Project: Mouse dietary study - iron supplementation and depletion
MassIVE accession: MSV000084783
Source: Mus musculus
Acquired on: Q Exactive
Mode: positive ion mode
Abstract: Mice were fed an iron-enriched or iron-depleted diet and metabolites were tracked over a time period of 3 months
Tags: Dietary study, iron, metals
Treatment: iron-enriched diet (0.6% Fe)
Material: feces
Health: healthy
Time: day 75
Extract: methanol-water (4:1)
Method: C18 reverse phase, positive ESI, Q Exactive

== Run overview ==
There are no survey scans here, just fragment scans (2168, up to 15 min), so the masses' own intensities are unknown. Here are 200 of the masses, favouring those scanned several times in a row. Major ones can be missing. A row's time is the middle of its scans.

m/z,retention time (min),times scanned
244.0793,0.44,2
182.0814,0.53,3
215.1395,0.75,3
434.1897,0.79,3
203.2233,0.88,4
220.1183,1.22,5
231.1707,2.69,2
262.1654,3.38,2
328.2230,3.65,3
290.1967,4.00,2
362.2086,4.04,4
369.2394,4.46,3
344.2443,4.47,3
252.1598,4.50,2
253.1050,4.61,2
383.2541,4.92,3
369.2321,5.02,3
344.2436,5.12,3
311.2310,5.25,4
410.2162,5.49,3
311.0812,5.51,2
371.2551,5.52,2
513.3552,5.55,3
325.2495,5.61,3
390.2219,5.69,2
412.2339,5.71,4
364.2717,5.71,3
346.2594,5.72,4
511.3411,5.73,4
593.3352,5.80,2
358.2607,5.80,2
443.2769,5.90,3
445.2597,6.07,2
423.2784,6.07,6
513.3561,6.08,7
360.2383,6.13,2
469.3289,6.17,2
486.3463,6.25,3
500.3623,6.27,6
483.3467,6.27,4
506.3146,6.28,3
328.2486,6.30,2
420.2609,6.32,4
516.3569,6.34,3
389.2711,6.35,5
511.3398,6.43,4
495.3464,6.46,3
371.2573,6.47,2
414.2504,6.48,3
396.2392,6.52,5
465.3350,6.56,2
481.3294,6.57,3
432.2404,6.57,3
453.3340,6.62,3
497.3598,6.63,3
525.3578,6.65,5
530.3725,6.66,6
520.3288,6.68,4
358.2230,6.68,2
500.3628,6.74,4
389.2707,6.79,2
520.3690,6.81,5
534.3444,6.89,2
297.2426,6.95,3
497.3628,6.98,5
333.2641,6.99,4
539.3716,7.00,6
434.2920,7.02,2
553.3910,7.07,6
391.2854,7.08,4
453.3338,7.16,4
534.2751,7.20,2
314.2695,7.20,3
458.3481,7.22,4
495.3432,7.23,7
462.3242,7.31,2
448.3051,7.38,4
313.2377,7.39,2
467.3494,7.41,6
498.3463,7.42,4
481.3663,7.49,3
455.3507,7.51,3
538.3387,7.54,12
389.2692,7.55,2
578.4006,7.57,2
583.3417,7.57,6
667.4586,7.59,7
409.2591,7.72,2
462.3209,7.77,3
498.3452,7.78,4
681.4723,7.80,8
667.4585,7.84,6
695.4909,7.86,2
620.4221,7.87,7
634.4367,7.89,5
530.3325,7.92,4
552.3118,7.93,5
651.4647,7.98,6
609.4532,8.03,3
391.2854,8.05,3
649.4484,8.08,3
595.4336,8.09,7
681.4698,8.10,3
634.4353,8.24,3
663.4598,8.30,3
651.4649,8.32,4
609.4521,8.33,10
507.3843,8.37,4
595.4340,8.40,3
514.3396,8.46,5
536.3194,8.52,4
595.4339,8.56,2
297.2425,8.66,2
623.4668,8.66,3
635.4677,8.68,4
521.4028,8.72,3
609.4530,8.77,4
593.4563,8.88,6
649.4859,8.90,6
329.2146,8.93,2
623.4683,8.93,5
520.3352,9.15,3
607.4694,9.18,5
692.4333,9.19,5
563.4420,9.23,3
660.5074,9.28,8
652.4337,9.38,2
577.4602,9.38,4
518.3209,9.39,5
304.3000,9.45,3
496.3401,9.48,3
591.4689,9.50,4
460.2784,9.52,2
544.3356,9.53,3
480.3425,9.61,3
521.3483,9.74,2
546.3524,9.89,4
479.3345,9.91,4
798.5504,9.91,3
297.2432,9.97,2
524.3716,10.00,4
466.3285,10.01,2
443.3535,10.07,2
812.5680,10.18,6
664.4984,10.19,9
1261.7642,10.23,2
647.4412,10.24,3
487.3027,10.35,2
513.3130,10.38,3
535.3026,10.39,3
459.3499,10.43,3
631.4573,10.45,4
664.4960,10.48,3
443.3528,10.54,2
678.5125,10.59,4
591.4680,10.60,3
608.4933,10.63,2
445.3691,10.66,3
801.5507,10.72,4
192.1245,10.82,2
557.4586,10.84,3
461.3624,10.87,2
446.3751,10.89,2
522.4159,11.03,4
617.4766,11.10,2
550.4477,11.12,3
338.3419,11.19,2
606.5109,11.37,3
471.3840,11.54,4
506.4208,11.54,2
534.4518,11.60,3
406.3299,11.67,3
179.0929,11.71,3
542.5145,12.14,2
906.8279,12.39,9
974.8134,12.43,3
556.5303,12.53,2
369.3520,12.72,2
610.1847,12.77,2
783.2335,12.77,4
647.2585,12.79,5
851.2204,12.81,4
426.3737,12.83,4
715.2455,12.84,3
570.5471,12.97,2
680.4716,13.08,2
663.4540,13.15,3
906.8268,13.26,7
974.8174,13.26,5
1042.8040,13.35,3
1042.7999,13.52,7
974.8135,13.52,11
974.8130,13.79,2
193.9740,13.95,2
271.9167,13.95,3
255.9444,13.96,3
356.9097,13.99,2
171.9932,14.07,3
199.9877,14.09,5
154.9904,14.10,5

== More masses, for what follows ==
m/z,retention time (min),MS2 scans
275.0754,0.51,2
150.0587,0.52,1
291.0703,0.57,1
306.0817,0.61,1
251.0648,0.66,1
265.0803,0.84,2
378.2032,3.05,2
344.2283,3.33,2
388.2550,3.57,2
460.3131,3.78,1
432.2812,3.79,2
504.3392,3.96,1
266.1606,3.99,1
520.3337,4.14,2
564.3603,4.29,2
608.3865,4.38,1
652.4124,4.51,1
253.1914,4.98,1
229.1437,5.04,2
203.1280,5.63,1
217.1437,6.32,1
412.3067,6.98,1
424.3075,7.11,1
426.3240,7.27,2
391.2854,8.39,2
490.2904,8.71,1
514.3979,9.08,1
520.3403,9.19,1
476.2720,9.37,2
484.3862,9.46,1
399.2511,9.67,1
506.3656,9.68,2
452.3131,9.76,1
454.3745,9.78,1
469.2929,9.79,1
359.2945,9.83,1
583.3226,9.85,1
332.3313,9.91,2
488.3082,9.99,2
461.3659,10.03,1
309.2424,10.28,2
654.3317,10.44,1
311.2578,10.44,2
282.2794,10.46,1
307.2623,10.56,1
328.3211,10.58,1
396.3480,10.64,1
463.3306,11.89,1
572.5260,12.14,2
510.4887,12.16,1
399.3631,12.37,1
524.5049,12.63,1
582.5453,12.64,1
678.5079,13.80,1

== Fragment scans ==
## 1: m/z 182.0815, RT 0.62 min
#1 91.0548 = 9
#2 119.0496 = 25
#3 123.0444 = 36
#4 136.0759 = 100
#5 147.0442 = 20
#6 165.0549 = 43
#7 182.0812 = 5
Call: Tyrosine, C9H11NO3, [M+H]+, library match (level 2). SMILES NC(Cc1ccc(O)cc1)C(=O)O Regioisomers cannot be ruled out by MS2. Belongs to Organic acids and derivatives / Carboxylic acids and derivatives.
Annotated peaks: 91.0548: C7H7+ loss of C2H5NO3 | 119.0496: C8H7O+ loss of CH5NO2 | 123.0444: C7H7O2+ loss of C2H5NO | 136.0759: C8H10NO+ loss of CH2O2 | 147.0442: C9H7O2+ loss of H2O + NH3 | 165.0549: C9H9O3+ loss of NH3 | 182.0812: C9H12NO3+ precursor

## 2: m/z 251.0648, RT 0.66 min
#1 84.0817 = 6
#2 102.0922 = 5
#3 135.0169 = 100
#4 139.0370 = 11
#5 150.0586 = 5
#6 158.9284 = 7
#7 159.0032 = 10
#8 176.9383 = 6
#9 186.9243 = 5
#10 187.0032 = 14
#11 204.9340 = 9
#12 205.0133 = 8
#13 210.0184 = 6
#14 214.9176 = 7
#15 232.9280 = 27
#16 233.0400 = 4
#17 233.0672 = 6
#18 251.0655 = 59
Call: [M+Na]+ of C9H12N2O5; best candidate, uncertain: deoxyuridine, O=c1ccn(C2CC(O)C(CO)O2)c(=O)[nH]1. Class: Pyrimidine nucleosides.
Annotated peaks: 84.0817: C5H10N+ | 135.0169: C4H4N2NaO2+ | 139.0370: C5H8NaO3+ | 251.0655: C9H12N2NaO5+ precursor
Candidates for C9H12N2O5 [M+Na]+, with the chance of each: deoxyuridine, O=c1ccn(C2CC(O)C(CO)O2)c(=O)[nH]1 (0.51) | none of these (0.49)

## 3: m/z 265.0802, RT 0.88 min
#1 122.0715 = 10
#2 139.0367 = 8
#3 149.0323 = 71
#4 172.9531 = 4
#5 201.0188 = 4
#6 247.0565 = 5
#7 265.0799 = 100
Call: [M+Na]+ of C10H14N2O5, probably Thymidine, Cc1cn(C2CC(O)C(CO)O2)c(=O)[nH]c1=O. Class: Pyrimidine nucleosides.
Annotated peaks: 139.0367: C5H8NaO3+ | 149.0323: C5H6N2NaO2+ | 265.0799: C10H14N2NaO5+ precursor
Candidates for C10H14N2O5 [M+Na]+, with the chance of each: Thymidine, Cc1cn(C2CC(O)C(CO)O2)c(=O)[nH]c1=O (0.76) | none of these (0.24)

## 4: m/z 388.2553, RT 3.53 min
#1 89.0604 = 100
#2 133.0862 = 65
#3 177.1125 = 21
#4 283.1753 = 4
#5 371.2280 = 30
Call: Best structure, with high confidence: Octaethylene glycol, OCCOCCOCCOCCOCCOCCOCCOCCO (C16H34O9, [M+NH4]+). Class: Organooxygen compounds.
Annotated peaks: 89.0604: C4H9O2+ (piece *CCOCCO) | 133.0862: C6H13O3+ (piece *CCOCCOCCO) | 177.1125: C8H17O4+ (piece *CCOCCOCCOCCO) | 283.1753: C12H27O7+ (piece *OCCOCCOCCOCCOCCOCCO) | 371.2280: C16H35O9+ loss of NH3
Candidates for C16H34O9 [M+NH4]+, with the chance of each: Octaethylene glycol, OCCOCCOCCOCCOCCOCCOCCOCCO (0.91) | none of these (0.09)

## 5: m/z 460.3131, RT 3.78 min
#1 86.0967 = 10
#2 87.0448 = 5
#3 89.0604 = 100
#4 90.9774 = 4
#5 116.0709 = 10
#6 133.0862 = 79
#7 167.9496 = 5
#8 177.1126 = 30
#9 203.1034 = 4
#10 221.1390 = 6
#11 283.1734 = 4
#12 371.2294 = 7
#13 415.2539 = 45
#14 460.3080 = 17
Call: [M+NH4]+ of C20H42O10; best candidate, uncertain: PEG-10EO, CCOCCOCCOCCOCCOCCOCCOCCOCCOCCO. Class: Organooxygen compounds.
Annotated peaks: 87.0448: C4H7O2+ | 89.0604: C4H9O2+ | 133.0862: C6H13O3+ | 177.1126: C8H17O4+ | 221.1390: C10H21O5+ | 371.2294: C16H35O9+ loss of C4H11NO | 415.2539: C18H39O10+ loss of C2H7N | 460.3080: C20H46NO10+ precursor
Candidates for C20H42O10 [M+NH4]+, with the chance of each: PEG-10EO, CCOCCOCCOCCOCCOCCOCCOCCOCCOCCO (0.53) | none of these (0.47)

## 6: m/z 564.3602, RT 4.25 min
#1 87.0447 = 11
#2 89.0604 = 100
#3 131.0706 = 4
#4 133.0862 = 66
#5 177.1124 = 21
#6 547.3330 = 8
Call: Neutral formula C24H50O13 ([M+NH4]+); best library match dodecaethylene glycol, SMILES OCCOCCOCCOCCOCCOCCOCCOCCOCCOCCOCCOCCO. Class: Organic oxygen compounds > Organooxygen compounds.
Annotated peaks: 87.0447: C4H7O2+ | 89.0604: C4H9O2+ (piece *CCOCCO) | 131.0706: C6H11O3+ | 133.0862: C6H13O3+ (piece *CCOCCOCCO) | 177.1124: C8H17O4+ (piece *CCOCCOCCOCCO) | 547.3330: C24H51O13+ loss of NH3

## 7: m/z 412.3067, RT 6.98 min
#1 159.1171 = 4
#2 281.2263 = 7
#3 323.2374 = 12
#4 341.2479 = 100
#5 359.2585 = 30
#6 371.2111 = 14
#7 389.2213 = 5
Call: [M+NH4]+ of C23H38O5; best candidate, uncertain: Norcholic acid, CC(CC(=O)O)C1CCC2C3C(O)CC4CC(O)CCC4(C)C3CC(O)C12C. Class: Steroids and steroid derivatives.
Annotated peaks: 159.1171: C12H15+ | 281.2263: C21H29+ | 323.2374: C23H31O+ | 341.2479: C23H33O2+ | 359.2585: C23H35O3+ loss of 2 H2O + NH3
Candidates for C23H38O5 [M+NH4]+, with the chance of each: Norcholic acid, CC(CC(=O)O)C1CCC2C3C(O)CC4CC(O)CCC4(C)C3CC(O)C12C (0.52) | CC(CCC(=O)O)C1CCC2C1C(O)CC1C2C(O)CC2CC(O)CCC21C (0.08) | CC(CCC(=O)O)C1CCC2C3C(O)CC4CC(O)CCC4C3CC(O)C12C (0.05) | Noravicholic acid, CC(CC(=O)O)C1C(O)CC2C3C(O)CC4CC(O)CCC4(C)C3CCC21C (0.04) | CC(CCC(=O)O)C1C(O)CC2C1CCC1C2C(O)CC2CC(O)CCC21C (0.04) | none of these (0.27)

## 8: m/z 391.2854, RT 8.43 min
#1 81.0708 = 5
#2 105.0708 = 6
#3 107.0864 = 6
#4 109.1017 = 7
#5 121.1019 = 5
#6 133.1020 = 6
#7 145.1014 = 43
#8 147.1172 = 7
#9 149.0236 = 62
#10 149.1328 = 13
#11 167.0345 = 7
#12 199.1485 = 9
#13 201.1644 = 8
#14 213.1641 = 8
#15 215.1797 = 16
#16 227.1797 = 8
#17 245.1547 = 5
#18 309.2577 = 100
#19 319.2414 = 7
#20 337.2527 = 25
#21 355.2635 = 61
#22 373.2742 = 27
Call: Level 2: 12-Ketolithocholic acid | C24H38O4 | [M+H]+ | CC(CCC(=O)O)C1CCC2C3CCC4CC(O)CCC4(C)C3CC(=O)C12C. Class: Lipids and lipid-like molecules / Steroids and steroid derivatives.
Annotated peaks: 81.0708: C6H9+ | 105.0708: C8H9+ | 107.0864: C8H11+ | 109.1017: C8H13+ | 121.1019: C9H13+ | 133.1020: C10H13+ | 145.1014: C11H13+ | 147.1172: C11H15+ | 149.0236: C8H5O3+ | 149.1328: C11H17+ | 167.0345: C8H7O4+ | 199.1485: C15H19+ | 201.1644: C15H21+ | 213.1641: C16H21+ | 215.1797: C16H23+ | 227.1797: C17H23+ | 245.1547: C16H21O2+ | 309.2577: C23H33+ | 337.2527: C24H33O+ loss of 3 H2O | 355.2635: C24H35O2+ loss of 2 H2O | 373.2742: C24H37O3+ loss of H2O

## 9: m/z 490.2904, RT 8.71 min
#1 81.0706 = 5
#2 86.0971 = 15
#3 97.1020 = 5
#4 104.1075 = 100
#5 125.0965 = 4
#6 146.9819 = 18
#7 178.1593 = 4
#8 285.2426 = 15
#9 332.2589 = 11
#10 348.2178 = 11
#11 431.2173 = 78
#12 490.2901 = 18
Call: C22H46NO7P, seen as [M+Na]+: LPC 14:0. Class: lysophosphatidylcholine.
Annotated peaks: 86.0971: C5H12N+ | 104.1075: C5H14NO+ | 146.9819: C2H5NaO4P+ | 285.2426: C17H33O3+ | 431.2173: C19H37NaO7P+ loss of C3H9N | 490.2901: C22H46NNaO7P+ precursor

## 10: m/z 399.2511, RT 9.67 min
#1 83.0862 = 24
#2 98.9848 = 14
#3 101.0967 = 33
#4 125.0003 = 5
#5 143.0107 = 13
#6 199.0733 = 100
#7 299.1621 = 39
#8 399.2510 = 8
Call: Neutral formula C18H39O7P ([M+H]+); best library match Tri(butoxyethyl)phosphate, SMILES CCCCOCCOP(=O)(OCCOCCCC)OCCOCCCC.
Annotated peaks: 83.0862: C6H11+ | 98.9848: H4O4P+ | 101.0967: C6H13O+ (piece *CCOCCCC) | 125.0003: C2H6O4P+ | 143.0107: C2H8O5P+ | 199.0733: C6H16O5P+ | 299.1621: C12H28O6P+ (piece *OP(=O)(OCCOCCCC)OCCOCCCC) | 399.2510: C18H40O7P+ precursor

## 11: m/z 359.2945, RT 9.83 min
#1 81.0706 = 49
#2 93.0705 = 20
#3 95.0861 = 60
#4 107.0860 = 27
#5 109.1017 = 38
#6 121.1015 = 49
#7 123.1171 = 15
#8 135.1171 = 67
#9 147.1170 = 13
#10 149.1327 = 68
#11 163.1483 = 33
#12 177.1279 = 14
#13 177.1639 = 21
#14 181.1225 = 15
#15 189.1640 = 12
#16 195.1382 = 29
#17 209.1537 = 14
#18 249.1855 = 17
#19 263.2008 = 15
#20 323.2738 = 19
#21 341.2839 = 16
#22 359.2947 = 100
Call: [M+H-H2O]+, C24H40O3, CC(CCC(=O)O)C1CCC2C3CCC4CC(O)CCC4(C)C3CCC12C, Lithocholic acid [level 2]. (Lipids and lipid-like molecules > Steroids and steroid derivatives).
Annotated peaks: 81.0706: C6H9+ | 93.0705: C7H9+ | 95.0861: C7H11+ | 107.0860: C8H11+ | 109.1017: C8H13+ | 121.1015: C9H13+ | 123.1171: C9H15+ | 135.1171: C10H15+ | 147.1170: C11H15+ | 149.1327: C11H17+ | 163.1483: C12H19+ | 177.1279: C12H17O+ | 177.1639: C13H21+ | 181.1225: C11H17O2+ | 189.1640: C14H21+ | 195.1382: C12H19O2+ | 209.1537: C13H21O2+ | 249.1855: C16H25O2+ | 263.2008: C17H27O2+ loss of C7H12 | 323.2738: C24H35+ loss of 2 H2O | 341.2839: C24H37O+ loss of H2O | 359.2947: C24H39O2+ precursor

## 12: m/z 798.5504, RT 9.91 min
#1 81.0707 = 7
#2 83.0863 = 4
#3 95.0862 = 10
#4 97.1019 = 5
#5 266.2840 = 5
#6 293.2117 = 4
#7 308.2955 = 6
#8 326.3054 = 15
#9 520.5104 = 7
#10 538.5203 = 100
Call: Likely the lipid PI-Cer 34:0;O3 (C40H80NO12P, [M+H]+).
Annotated peaks: 81.0707: C6H9+ | 83.0863: C6H11+ | 95.0862: C7H11+ | 97.1019: C7H13+ | 266.2840: C18H36N+ | 293.2117: C18H29O3+ | 308.2955: C20H38NO+ | 326.3054: C20H40NO2+ | 520.5104: C34H66NO2+ | 538.5203: C34H68NO3+

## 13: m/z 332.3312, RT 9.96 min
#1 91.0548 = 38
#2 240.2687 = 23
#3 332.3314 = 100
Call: Benzyl-dimethyl-tetradecylammonium, CCCCCCCCCCCCCC[N+](C)(C)Cc1ccccc1 or a close isomer (C23H42N, [M]+). Class: Benzene and substituted derivatives.
Annotated peaks: 91.0548: C7H7+ | 240.2687: C16H34N+ loss of C7H8 | 332.3314: C23H42N+ precursor

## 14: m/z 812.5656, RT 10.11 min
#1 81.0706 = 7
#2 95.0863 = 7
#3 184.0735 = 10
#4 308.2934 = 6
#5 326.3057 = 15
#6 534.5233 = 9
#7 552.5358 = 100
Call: Tentatively the lipid PI-Cer 35:0;O3 (C41H82NO12P, [M+H]+).
Annotated peaks: 81.0706: C6H9+ | 95.0863: C7H11+ | 184.0735: C5H15NO4P+ | 326.3057: C20H40NO2+ | 552.5358: C35H70NO3+

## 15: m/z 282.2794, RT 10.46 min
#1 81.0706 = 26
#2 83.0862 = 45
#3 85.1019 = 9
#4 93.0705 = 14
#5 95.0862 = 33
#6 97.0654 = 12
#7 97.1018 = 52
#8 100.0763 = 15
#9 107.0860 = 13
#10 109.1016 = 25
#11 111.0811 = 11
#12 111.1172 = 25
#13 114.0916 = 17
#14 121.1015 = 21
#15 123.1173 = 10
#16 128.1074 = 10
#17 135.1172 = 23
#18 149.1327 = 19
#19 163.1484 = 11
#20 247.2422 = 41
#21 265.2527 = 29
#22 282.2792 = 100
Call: Tentatively the lipid FA 18:1 amide (C18H35NO, [M+H]+).
Annotated peaks: 81.0706: C6H9+ | 83.0862: C6H11+ | 85.1019: C6H13+ | 93.0705: C7H9+ | 95.0862: C7H11+ | 97.0654: C6H9O+ | 97.1018: C7H13+ | 100.0763: C5H10NO+ | 107.0860: C8H11+ | 109.1016: C8H13+ | 111.0811: C7H11O+ | 111.1172: C8H15+ | 114.0916: C6H12NO+ | 121.1015: C9H13+ | 123.1173: C9H15+ | 128.1074: C7H14NO+ | 135.1172: C10H15+ | 149.1327: C11H17+ | 247.2422: C18H31+ loss of H2O + NH3 | 265.2527: C18H33O+ loss of NH3 | 282.2792: C18H36NO+ precursor

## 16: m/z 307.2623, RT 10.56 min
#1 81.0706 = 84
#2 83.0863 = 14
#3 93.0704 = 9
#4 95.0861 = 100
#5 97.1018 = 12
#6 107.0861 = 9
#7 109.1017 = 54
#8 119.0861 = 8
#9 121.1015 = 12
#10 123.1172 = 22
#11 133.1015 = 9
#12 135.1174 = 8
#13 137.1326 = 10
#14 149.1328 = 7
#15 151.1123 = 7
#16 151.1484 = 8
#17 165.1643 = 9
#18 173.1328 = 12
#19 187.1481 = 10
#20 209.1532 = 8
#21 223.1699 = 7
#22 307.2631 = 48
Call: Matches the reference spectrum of FA 20:3: C20H34O2, ion [M+H]+. Class: fatty acid.
Annotated peaks: 81.0706: C6H9+ | 83.0863: C6H11+ | 93.0704: C7H9+ | 95.0861: C7H11+ | 97.1018: C7H13+ | 107.0861: C8H11+ | 109.1017: C8H13+ | 119.0861: C9H11+ | 121.1015: C9H13+ | 123.1172: C9H15+ | 133.1015: C10H13+ | 135.1174: C10H15+ | 137.1326: C10H17+ | 149.1328: C11H17+ | 151.1484: C11H19+ | 165.1643: C12H21+ | 223.1699: C14H23O2+ loss of C6H12 | 307.2631: C20H35O2+ precursor

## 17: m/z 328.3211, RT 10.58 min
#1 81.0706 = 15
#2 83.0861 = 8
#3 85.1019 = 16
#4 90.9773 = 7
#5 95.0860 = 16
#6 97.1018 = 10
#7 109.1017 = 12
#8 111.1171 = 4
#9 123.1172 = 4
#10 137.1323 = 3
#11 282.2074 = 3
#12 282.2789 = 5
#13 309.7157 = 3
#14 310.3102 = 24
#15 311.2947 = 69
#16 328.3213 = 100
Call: [M+H]+ of C20H41NO2; probably NAE 18:0, CCCCCCCCCCCCCCCCCC(=O)NCCO or a near isomer. Class: Organonitrogen compounds.
Annotated peaks: 81.0706: C6H9+ | 83.0861: C6H11+ | 85.1019: C6H13+ | 95.0860: C7H11+ | 97.1018: C7H13+ | 109.1017: C8H13+ | 111.1171: C8H15+ | 123.1172: C9H15+ | 137.1323: C10H17+ | 282.2789: C18H36NO+ loss of C2H6O | 310.3102: C20H40NO+ loss of H2O | 311.2947: C20H39O2+ loss of NH3 | 328.3213: C20H42NO2+ precursor

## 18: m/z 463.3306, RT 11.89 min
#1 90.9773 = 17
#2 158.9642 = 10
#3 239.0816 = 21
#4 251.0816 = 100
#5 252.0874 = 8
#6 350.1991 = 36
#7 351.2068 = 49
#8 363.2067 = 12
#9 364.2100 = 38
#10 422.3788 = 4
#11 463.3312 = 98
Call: Tentatively 1,4-bis(octylamino)anthracene-9,10-dione, CCCCCCCCNc1ccc(NCCCCCCCC)c2c1C(=O)c1ccccc1C2=O or a related isomer (C30H42N2O2, [M+H]+). Class: Anthracenes.
Annotated peaks: 239.0816: C14H11N2O2+ | 251.0816: C15H11N2O2+ | 350.1991: C22H26N2O2+• | 351.2068: C22H27N2O2+ | 363.2067: C23H27N2O2+ | 463.3312: C30H43N2O2+ precursor
Candidates for C30H42N2O2 [M+H]+, with the chance of each: 1,4-bis(octylamino)anthracene-9,10-dione, CCCCCCCCNc1ccc(NCCCCCCCC)c2c1C(=O)c1ccccc1C2=O (0.26) | 1,4-bis(2-ethylhexylamino)anthracene-9,10-dione, CCCCC(CC)CNc1ccc(NCC(CC)CCCC)c2c1C(=O)c1ccccc1C2=O (0.26) | none of these (0.48)

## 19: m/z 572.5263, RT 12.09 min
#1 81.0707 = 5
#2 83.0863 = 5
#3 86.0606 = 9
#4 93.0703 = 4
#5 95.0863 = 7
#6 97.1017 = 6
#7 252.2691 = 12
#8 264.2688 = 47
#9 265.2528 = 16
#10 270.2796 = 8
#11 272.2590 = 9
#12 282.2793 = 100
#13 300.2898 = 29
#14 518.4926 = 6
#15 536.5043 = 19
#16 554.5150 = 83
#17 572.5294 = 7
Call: Tentatively the lipid Cer 34:0;O4 (C34H69NO5, [M+H]+).
Annotated peaks: 81.0707: C6H9+ | 83.0863: C6H11+ | 86.0606: C4H8NO+ | 93.0703: C7H9+ | 95.0863: C7H11+ | 97.1017: C7H13+ | 252.2691: C17H34N+ | 264.2688: C18H34N+ | 265.2528: C18H33O+ | 270.2796: C17H36NO+ | 272.2590: C16H34NO2+ | 282.2793: C18H36NO+ | 300.2898: C18H38NO2+ | 536.5043: C34H66NO3+ loss of 2 H2O | 554.5150: C34H68NO4+ loss of H2O | 572.5294: C34H70NO5+ precursor

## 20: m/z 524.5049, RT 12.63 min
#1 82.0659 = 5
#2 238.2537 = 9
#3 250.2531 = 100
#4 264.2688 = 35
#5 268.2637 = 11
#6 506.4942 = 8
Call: Level 3: Cer 33:1;O2 | C33H65NO3 | [M+H]+. Only the total of carbons and double bonds is known.
Annotated peaks: 82.0659: C5H8N+ | 238.2537: C16H32N+ | 250.2531: C17H32N+ | 264.2688: C18H34N+ | 268.2637: C17H34NO+ | 506.4942: C33H64NO2+ loss of H2O

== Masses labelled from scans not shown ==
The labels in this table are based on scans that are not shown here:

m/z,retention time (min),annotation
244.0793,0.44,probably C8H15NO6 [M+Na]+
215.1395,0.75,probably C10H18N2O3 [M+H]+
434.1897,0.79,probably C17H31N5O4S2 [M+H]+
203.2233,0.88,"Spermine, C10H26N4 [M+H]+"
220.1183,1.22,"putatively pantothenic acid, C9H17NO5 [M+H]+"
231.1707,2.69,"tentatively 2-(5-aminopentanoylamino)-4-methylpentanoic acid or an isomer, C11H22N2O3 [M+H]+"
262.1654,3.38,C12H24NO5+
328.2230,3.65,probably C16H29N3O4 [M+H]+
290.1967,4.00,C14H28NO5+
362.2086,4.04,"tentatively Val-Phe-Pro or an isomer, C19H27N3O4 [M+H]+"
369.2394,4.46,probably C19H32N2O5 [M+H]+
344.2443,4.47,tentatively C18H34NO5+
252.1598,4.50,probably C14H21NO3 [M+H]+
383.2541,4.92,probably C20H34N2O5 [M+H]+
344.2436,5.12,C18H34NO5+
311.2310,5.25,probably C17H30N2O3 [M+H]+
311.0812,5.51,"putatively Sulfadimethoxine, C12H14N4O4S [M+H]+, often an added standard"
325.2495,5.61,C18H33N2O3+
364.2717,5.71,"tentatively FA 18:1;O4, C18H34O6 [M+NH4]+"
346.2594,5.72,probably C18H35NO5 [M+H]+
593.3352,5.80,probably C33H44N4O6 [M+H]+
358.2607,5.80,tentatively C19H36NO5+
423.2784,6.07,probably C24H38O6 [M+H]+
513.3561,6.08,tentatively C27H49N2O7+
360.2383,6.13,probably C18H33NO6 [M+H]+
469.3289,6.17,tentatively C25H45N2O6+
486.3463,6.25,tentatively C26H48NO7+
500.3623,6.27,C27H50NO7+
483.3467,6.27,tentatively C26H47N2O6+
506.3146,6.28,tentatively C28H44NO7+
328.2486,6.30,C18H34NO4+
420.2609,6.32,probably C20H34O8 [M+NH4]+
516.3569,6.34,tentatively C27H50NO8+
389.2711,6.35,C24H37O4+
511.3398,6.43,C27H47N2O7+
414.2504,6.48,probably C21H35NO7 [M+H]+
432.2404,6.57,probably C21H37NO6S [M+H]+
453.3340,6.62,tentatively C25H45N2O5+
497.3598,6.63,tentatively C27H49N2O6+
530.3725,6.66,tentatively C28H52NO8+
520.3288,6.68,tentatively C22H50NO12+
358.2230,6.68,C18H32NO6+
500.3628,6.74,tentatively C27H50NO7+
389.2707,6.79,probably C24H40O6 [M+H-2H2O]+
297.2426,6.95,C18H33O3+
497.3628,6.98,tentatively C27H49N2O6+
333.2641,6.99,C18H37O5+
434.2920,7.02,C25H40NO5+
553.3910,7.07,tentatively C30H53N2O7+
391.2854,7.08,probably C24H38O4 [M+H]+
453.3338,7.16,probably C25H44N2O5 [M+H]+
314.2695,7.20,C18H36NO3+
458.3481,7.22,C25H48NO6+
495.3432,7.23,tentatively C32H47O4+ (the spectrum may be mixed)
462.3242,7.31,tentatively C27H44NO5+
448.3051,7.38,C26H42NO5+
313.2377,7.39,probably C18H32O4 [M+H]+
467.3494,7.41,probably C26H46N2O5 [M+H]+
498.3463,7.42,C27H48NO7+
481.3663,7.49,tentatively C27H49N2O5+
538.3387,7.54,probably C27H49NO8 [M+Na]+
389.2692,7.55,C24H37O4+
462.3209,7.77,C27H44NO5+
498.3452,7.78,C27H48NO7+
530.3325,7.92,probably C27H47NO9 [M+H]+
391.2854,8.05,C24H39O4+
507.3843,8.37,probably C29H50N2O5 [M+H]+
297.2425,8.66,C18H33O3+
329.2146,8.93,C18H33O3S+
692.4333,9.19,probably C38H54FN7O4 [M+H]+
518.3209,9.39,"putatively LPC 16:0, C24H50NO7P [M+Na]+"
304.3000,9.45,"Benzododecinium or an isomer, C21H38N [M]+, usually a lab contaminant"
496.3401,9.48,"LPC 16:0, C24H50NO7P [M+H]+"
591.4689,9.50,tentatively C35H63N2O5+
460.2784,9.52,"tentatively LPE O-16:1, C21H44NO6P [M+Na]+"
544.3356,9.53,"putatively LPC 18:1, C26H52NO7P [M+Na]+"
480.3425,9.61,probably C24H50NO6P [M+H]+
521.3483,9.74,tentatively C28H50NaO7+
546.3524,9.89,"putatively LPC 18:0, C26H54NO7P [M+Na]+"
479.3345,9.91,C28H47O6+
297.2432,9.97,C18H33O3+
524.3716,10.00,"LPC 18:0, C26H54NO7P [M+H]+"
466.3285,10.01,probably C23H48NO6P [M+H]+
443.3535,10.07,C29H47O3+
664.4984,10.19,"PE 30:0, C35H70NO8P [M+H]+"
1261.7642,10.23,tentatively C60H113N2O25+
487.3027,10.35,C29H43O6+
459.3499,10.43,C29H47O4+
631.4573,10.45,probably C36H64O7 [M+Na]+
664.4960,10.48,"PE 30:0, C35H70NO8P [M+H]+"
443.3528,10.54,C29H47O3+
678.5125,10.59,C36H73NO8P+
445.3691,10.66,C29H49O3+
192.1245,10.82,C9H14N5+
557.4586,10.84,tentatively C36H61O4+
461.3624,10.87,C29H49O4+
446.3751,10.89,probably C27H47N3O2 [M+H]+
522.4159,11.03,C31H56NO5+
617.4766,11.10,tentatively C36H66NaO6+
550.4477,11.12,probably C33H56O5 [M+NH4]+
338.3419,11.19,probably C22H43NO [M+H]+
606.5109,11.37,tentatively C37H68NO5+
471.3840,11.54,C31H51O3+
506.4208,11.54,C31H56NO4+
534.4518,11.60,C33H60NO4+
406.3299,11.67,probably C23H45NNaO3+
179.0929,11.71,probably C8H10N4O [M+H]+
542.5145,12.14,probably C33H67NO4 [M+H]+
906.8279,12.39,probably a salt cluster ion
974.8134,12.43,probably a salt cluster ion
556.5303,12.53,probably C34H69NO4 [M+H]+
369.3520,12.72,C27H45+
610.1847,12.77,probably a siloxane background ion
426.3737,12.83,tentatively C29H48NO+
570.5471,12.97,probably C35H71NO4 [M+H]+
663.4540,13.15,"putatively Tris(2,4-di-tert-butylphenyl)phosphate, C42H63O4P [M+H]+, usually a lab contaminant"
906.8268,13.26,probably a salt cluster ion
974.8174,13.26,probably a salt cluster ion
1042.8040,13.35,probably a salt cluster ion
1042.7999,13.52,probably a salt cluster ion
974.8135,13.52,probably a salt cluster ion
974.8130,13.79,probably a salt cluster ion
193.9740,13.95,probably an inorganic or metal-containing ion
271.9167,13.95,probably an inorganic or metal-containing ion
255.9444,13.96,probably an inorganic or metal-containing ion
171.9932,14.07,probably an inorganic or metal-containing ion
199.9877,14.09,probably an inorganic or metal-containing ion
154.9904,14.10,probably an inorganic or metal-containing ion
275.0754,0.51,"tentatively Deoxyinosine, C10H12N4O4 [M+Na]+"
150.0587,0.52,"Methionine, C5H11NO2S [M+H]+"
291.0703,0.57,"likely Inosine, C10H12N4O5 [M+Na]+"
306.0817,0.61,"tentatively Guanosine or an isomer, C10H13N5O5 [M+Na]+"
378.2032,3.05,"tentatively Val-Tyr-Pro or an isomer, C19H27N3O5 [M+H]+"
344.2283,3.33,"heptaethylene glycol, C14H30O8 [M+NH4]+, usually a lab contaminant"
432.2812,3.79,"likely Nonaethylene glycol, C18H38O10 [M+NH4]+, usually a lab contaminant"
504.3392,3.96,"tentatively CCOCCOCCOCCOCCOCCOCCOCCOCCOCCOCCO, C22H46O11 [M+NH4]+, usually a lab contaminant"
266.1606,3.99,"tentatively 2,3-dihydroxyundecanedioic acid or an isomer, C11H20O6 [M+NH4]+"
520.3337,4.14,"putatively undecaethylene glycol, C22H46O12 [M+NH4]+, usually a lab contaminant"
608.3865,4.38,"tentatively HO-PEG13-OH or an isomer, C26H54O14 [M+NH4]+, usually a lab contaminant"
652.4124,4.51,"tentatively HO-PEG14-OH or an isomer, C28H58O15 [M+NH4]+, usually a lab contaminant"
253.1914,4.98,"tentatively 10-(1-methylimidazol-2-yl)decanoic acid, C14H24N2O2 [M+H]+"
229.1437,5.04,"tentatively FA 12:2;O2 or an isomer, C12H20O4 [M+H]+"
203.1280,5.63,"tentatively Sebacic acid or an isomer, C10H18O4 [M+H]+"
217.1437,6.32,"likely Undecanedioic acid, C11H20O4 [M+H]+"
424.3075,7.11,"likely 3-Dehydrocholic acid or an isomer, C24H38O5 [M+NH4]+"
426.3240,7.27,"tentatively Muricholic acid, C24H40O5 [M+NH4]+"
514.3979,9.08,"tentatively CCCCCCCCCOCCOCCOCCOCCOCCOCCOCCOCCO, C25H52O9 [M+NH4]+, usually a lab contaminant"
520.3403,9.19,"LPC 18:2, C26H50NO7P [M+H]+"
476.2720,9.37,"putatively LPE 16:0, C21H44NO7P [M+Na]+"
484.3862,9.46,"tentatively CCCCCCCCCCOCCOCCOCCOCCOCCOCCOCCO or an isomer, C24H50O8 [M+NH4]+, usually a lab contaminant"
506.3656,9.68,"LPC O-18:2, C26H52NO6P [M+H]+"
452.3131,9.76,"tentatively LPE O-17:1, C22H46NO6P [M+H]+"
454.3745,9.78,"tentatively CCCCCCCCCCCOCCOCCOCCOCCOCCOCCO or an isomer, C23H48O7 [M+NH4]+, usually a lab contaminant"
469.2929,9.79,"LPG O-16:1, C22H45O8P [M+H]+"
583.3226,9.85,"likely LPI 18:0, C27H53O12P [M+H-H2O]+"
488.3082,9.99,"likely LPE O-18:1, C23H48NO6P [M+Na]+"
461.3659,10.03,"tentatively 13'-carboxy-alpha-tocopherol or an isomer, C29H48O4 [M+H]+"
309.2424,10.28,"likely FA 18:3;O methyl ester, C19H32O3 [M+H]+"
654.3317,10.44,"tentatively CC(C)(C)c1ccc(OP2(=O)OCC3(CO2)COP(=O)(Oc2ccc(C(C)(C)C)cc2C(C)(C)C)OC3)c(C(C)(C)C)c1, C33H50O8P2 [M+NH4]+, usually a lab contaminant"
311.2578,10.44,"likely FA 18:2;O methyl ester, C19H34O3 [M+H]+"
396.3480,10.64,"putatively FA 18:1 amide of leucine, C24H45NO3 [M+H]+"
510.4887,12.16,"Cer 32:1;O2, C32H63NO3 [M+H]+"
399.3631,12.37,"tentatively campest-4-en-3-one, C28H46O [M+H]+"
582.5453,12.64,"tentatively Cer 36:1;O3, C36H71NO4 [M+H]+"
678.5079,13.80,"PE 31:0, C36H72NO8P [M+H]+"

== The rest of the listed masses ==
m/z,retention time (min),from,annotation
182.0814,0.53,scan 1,"putatively Tyrosine, C9H11NO3 [M+H]+"
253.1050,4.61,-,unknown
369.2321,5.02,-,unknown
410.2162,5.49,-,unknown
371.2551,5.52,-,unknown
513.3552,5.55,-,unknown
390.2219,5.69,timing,probably [M+2Na-H]+ of the molecule that gives 346.2594 (C18H35NO5)
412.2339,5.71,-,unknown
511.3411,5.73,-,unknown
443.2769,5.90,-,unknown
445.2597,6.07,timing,probably [M+Na]+ of the molecule that gives 423.2784 (C24H38O6)
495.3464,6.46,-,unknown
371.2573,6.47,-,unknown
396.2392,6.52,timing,probably [M+H-H2O]+ of the molecule that gives 414.2504 (C21H35NO7)
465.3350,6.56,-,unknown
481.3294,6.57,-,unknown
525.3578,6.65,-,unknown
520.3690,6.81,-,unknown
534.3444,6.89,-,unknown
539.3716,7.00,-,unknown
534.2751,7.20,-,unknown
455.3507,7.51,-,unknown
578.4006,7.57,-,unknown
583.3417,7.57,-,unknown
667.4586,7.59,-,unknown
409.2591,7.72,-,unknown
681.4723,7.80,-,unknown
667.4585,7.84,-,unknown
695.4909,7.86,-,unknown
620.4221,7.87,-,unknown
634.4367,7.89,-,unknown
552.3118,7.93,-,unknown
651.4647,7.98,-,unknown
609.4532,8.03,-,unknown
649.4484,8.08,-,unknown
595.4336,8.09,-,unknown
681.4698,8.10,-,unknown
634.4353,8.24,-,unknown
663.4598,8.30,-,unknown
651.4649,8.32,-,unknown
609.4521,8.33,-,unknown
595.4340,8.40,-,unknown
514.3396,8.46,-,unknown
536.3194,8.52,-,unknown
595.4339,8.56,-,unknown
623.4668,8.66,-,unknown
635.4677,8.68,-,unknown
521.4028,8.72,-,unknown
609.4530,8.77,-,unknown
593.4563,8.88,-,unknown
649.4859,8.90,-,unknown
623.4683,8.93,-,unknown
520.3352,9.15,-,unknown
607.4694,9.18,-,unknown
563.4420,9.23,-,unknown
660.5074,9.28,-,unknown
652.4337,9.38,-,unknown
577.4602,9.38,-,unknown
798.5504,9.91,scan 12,"likely PI-Cer 34:0;O3, C40H80NO12P [M+H]+"
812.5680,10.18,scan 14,"tentatively PI-Cer 35:0;O3, C41H82NO12P [M+H]+"
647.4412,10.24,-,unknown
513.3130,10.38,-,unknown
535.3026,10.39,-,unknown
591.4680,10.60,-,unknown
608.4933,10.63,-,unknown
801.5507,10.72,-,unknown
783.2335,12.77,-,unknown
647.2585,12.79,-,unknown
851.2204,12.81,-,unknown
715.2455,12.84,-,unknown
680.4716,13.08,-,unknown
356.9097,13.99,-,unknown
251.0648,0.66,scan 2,"tentatively deoxyuridine, C9H12N2O5 [M+Na]+"
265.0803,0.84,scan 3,"likely Thymidine, C10H14N2O5 [M+Na]+"
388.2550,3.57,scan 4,"Octaethylene glycol, C16H34O9 [M+NH4]+, usually a lab contaminant"
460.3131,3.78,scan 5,"tentatively PEG-10EO, C20H42O10 [M+NH4]+, usually a lab contaminant"
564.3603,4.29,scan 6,"putatively dodecaethylene glycol, C24H50O13 [M+NH4]+, usually a lab contaminant"
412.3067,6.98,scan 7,"tentatively Norcholic acid, C23H38O5 [M+NH4]+"
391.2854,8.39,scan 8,"putatively 12-Ketolithocholic acid, C24H38O4 [M+H]+"
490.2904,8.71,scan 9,"putatively LPC 14:0, C22H46NO7P [M+Na]+"
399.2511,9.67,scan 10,"putatively Tri(butoxyethyl)phosphate, C18H39O7P [M+H]+, usually a lab contaminant"
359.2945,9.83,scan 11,"putatively Lithocholic acid, C24H40O3 [M+H-H2O]+"
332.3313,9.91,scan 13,"Benzyl-dimethyl-tetradecylammonium or an isomer, C23H42N [M]+, usually a lab contaminant"
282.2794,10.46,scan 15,"tentatively FA 18:1 amide, C18H35NO [M+H]+, usually a lab contaminant"
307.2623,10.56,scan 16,"putatively FA 20:3, C20H34O2 [M+H]+"
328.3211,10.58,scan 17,"likely NAE 18:0 or an isomer, C20H41NO2 [M+H]+"
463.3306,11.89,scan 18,"tentatively 1,4-bis(octylamino)anthracene-9,10-dione or an isomer, C30H42N2O2 [M+H]+, usually a lab contaminant"
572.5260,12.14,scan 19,"tentatively Cer 34:0;O4, C34H69NO5 [M+H]+"
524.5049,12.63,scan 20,"Cer 33:1;O2, C33H65NO3 [M+H]+"

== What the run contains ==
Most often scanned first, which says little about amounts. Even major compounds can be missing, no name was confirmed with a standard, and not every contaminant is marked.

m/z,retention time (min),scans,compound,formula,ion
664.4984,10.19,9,PE 30:0,C35H70NO8P,[M+H]+
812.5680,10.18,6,tentatively PI-Cer 35:0;O3,C41H82NO12P,[M+H]+
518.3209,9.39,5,putatively LPC 16:0,C24H50NO7P,[M+Na]+
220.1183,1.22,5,putatively pantothenic acid,C9H17NO5,[M+H]+
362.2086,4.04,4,tentatively Val-Phe-Pro or an isomer,C19H27N3O4,[M+H]+
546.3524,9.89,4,putatively LPC 18:0,C26H54NO7P,[M+Na]+
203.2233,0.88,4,Spermine,C10H26N4,[M+H]+
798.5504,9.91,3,likely PI-Cer 34:0;O3,C40H80NO12P,[M+H]+
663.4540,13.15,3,"putatively Tris(2,4-di-tert-butylphenyl)phosphate, usually a lab contaminant",C42H63O4P,[M+H]+
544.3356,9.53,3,putatively LPC 18:1,C26H52NO7P,[M+Na]+
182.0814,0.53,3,putatively Tyrosine,C9H11NO3,[M+H]+
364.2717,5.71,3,tentatively FA 18:1;O4,C18H34O6,[M+NH4]+
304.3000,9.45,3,"Benzododecinium or an isomer, usually a lab contaminant",C21H38N,[M]+
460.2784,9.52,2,tentatively LPE O-16:1,C21H44NO6P,[M+Na]+
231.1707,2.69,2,tentatively 2-(5-aminopentanoylamino)-4-methylpentanoic acid or an isomer,C11H22N2O3,[M+H]+
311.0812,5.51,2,"putatively Sulfadimethoxine, often an added standard",C12H14N4O4S,[M+H]+
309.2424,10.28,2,likely FA 18:3;O methyl ester,C19H32O3,[M+H]+
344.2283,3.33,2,"heptaethylene glycol, usually a lab contaminant",C14H30O8,[M+NH4]+
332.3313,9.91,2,"Benzyl-dimethyl-tetradecylammonium or an isomer, usually a lab contaminant",C23H42N,[M]+
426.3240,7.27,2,tentatively Muricholic acid,C24H40O5,[M+NH4]+
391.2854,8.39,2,putatively 12-Ketolithocholic acid,C24H38O4,[M+H]+
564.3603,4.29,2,"putatively dodecaethylene glycol, usually a lab contaminant",C24H50O13,[M+NH4]+
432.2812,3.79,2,"likely Nonaethylene glycol, usually a lab contaminant",C18H38O10,[M+NH4]+
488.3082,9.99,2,likely LPE O-18:1,C23H48NO6P,[M+Na]+
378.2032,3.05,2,tentatively Val-Tyr-Pro or an isomer,C19H27N3O5,[M+H]+
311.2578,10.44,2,likely FA 18:2;O methyl ester,C19H34O3,[M+H]+
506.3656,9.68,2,LPC O-18:2,C26H52NO6P,[M+H]+
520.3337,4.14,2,"putatively undecaethylene glycol, usually a lab contaminant",C22H46O12,[M+NH4]+
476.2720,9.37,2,putatively LPE 16:0,C21H44NO7P,[M+Na]+
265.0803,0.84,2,likely Thymidine,C10H14N2O5,[M+Na]+
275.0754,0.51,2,tentatively Deoxyinosine,C10H12N4O4,[M+Na]+
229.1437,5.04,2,tentatively FA 12:2;O2 or an isomer,C12H20O4,[M+H]+
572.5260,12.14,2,tentatively Cer 34:0;O4,C34H69NO5,[M+H]+
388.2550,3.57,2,"Octaethylene glycol, usually a lab contaminant",C16H34O9,[M+NH4]+
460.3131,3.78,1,"tentatively PEG-10EO, usually a lab contaminant",C20H42O10,[M+NH4]+
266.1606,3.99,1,"tentatively 2,3-dihydroxyundecanedioic acid or an isomer",C11H20O6,[M+NH4]+
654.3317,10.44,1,"tentatively CC(C)(C)c1ccc(OP2(=O)OCC3(CO2)COP(=O)(Oc2ccc(C(C)(C)C)cc2C(C)(C)C)OC3)c(C(C)(C)C)c1, usually a lab contaminant",C33H50O8P2,[M+NH4]+
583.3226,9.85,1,likely LPI 18:0,C27H53O12P,[M+H-H2O]+
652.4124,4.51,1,"tentatively HO-PEG14-OH or an isomer, usually a lab contaminant",C28H58O15,[M+NH4]+
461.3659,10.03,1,tentatively 13'-carboxy-alpha-tocopherol or an isomer,C29H48O4,[M+H]+
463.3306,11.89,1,"tentatively 1,4-bis(octylamino)anthracene-9,10-dione or an isomer, usually a lab contaminant",C30H42N2O2,[M+H]+
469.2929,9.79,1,LPG O-16:1,C22H45O8P,[M+H]+
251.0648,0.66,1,tentatively deoxyuridine,C9H12N2O5,[M+Na]+
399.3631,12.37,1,tentatively campest-4-en-3-one,C28H46O,[M+H]+
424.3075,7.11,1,likely 3-Dehydrocholic acid or an isomer,C24H38O5,[M+NH4]+
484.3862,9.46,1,"tentatively CCCCCCCCCCOCCOCCOCCOCCOCCOCCOCCO or an isomer, usually a lab contaminant",C24H50O8,[M+NH4]+
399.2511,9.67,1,"putatively Tri(butoxyethyl)phosphate, usually a lab contaminant",C18H39O7P,[M+H]+
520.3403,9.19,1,LPC 18:2,C26H50NO7P,[M+H]+
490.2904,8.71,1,putatively LPC 14:0,C22H46NO7P,[M+Na]+
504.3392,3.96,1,"tentatively CCOCCOCCOCCOCCOCCOCCOCCOCCOCCOCCO, usually a lab contaminant",C22H46O11,[M+NH4]+
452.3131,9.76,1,tentatively LPE O-17:1,C22H46NO6P,[M+H]+
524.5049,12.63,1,Cer 33:1;O2,C33H65NO3,[M+H]+
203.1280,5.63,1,tentatively Sebacic acid or an isomer,C10H18O4,[M+H]+
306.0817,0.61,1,tentatively Guanosine or an isomer,C10H13N5O5,[M+Na]+
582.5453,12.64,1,tentatively Cer 36:1;O3,C36H71NO4,[M+H]+
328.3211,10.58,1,likely NAE 18:0 or an isomer,C20H41NO2,[M+H]+
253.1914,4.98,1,tentatively 10-(1-methylimidazol-2-yl)decanoic acid,C14H24N2O2,[M+H]+
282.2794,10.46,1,"tentatively FA 18:1 amide, usually a lab contaminant",C18H35NO,[M+H]+
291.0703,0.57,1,likely Inosine,C10H12N4O5,[M+Na]+
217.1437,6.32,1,likely Undecanedioic acid,C11H20O4,[M+H]+
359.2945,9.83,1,putatively Lithocholic acid,C24H40O3,[M+H-H2O]+
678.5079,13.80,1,PE 31:0,C36H72NO8P,[M+H]+
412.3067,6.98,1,tentatively Norcholic acid,C23H38O5,[M+NH4]+
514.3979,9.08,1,"tentatively CCCCCCCCCOCCOCCOCCOCCOCCOCCOCCOCCO, usually a lab contaminant",C25H52O9,[M+NH4]+
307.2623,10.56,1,putatively FA 20:3,C20H34O2,[M+H]+
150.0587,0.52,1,Methionine,C5H11NO2S,[M+H]+
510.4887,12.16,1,Cer 32:1;O2,C32H63NO3,[M+H]+
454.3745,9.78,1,"tentatively CCCCCCCCCCCOCCOCCOCCOCCOCCOCCO or an isomer, usually a lab contaminant",C23H48O7,[M+NH4]+
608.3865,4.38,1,"tentatively HO-PEG13-OH or an isomer, usually a lab contaminant",C26H54O14,[M+NH4]+
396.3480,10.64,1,putatively FA 18:1 amide of leucine,C24H45NO3,[M+H]+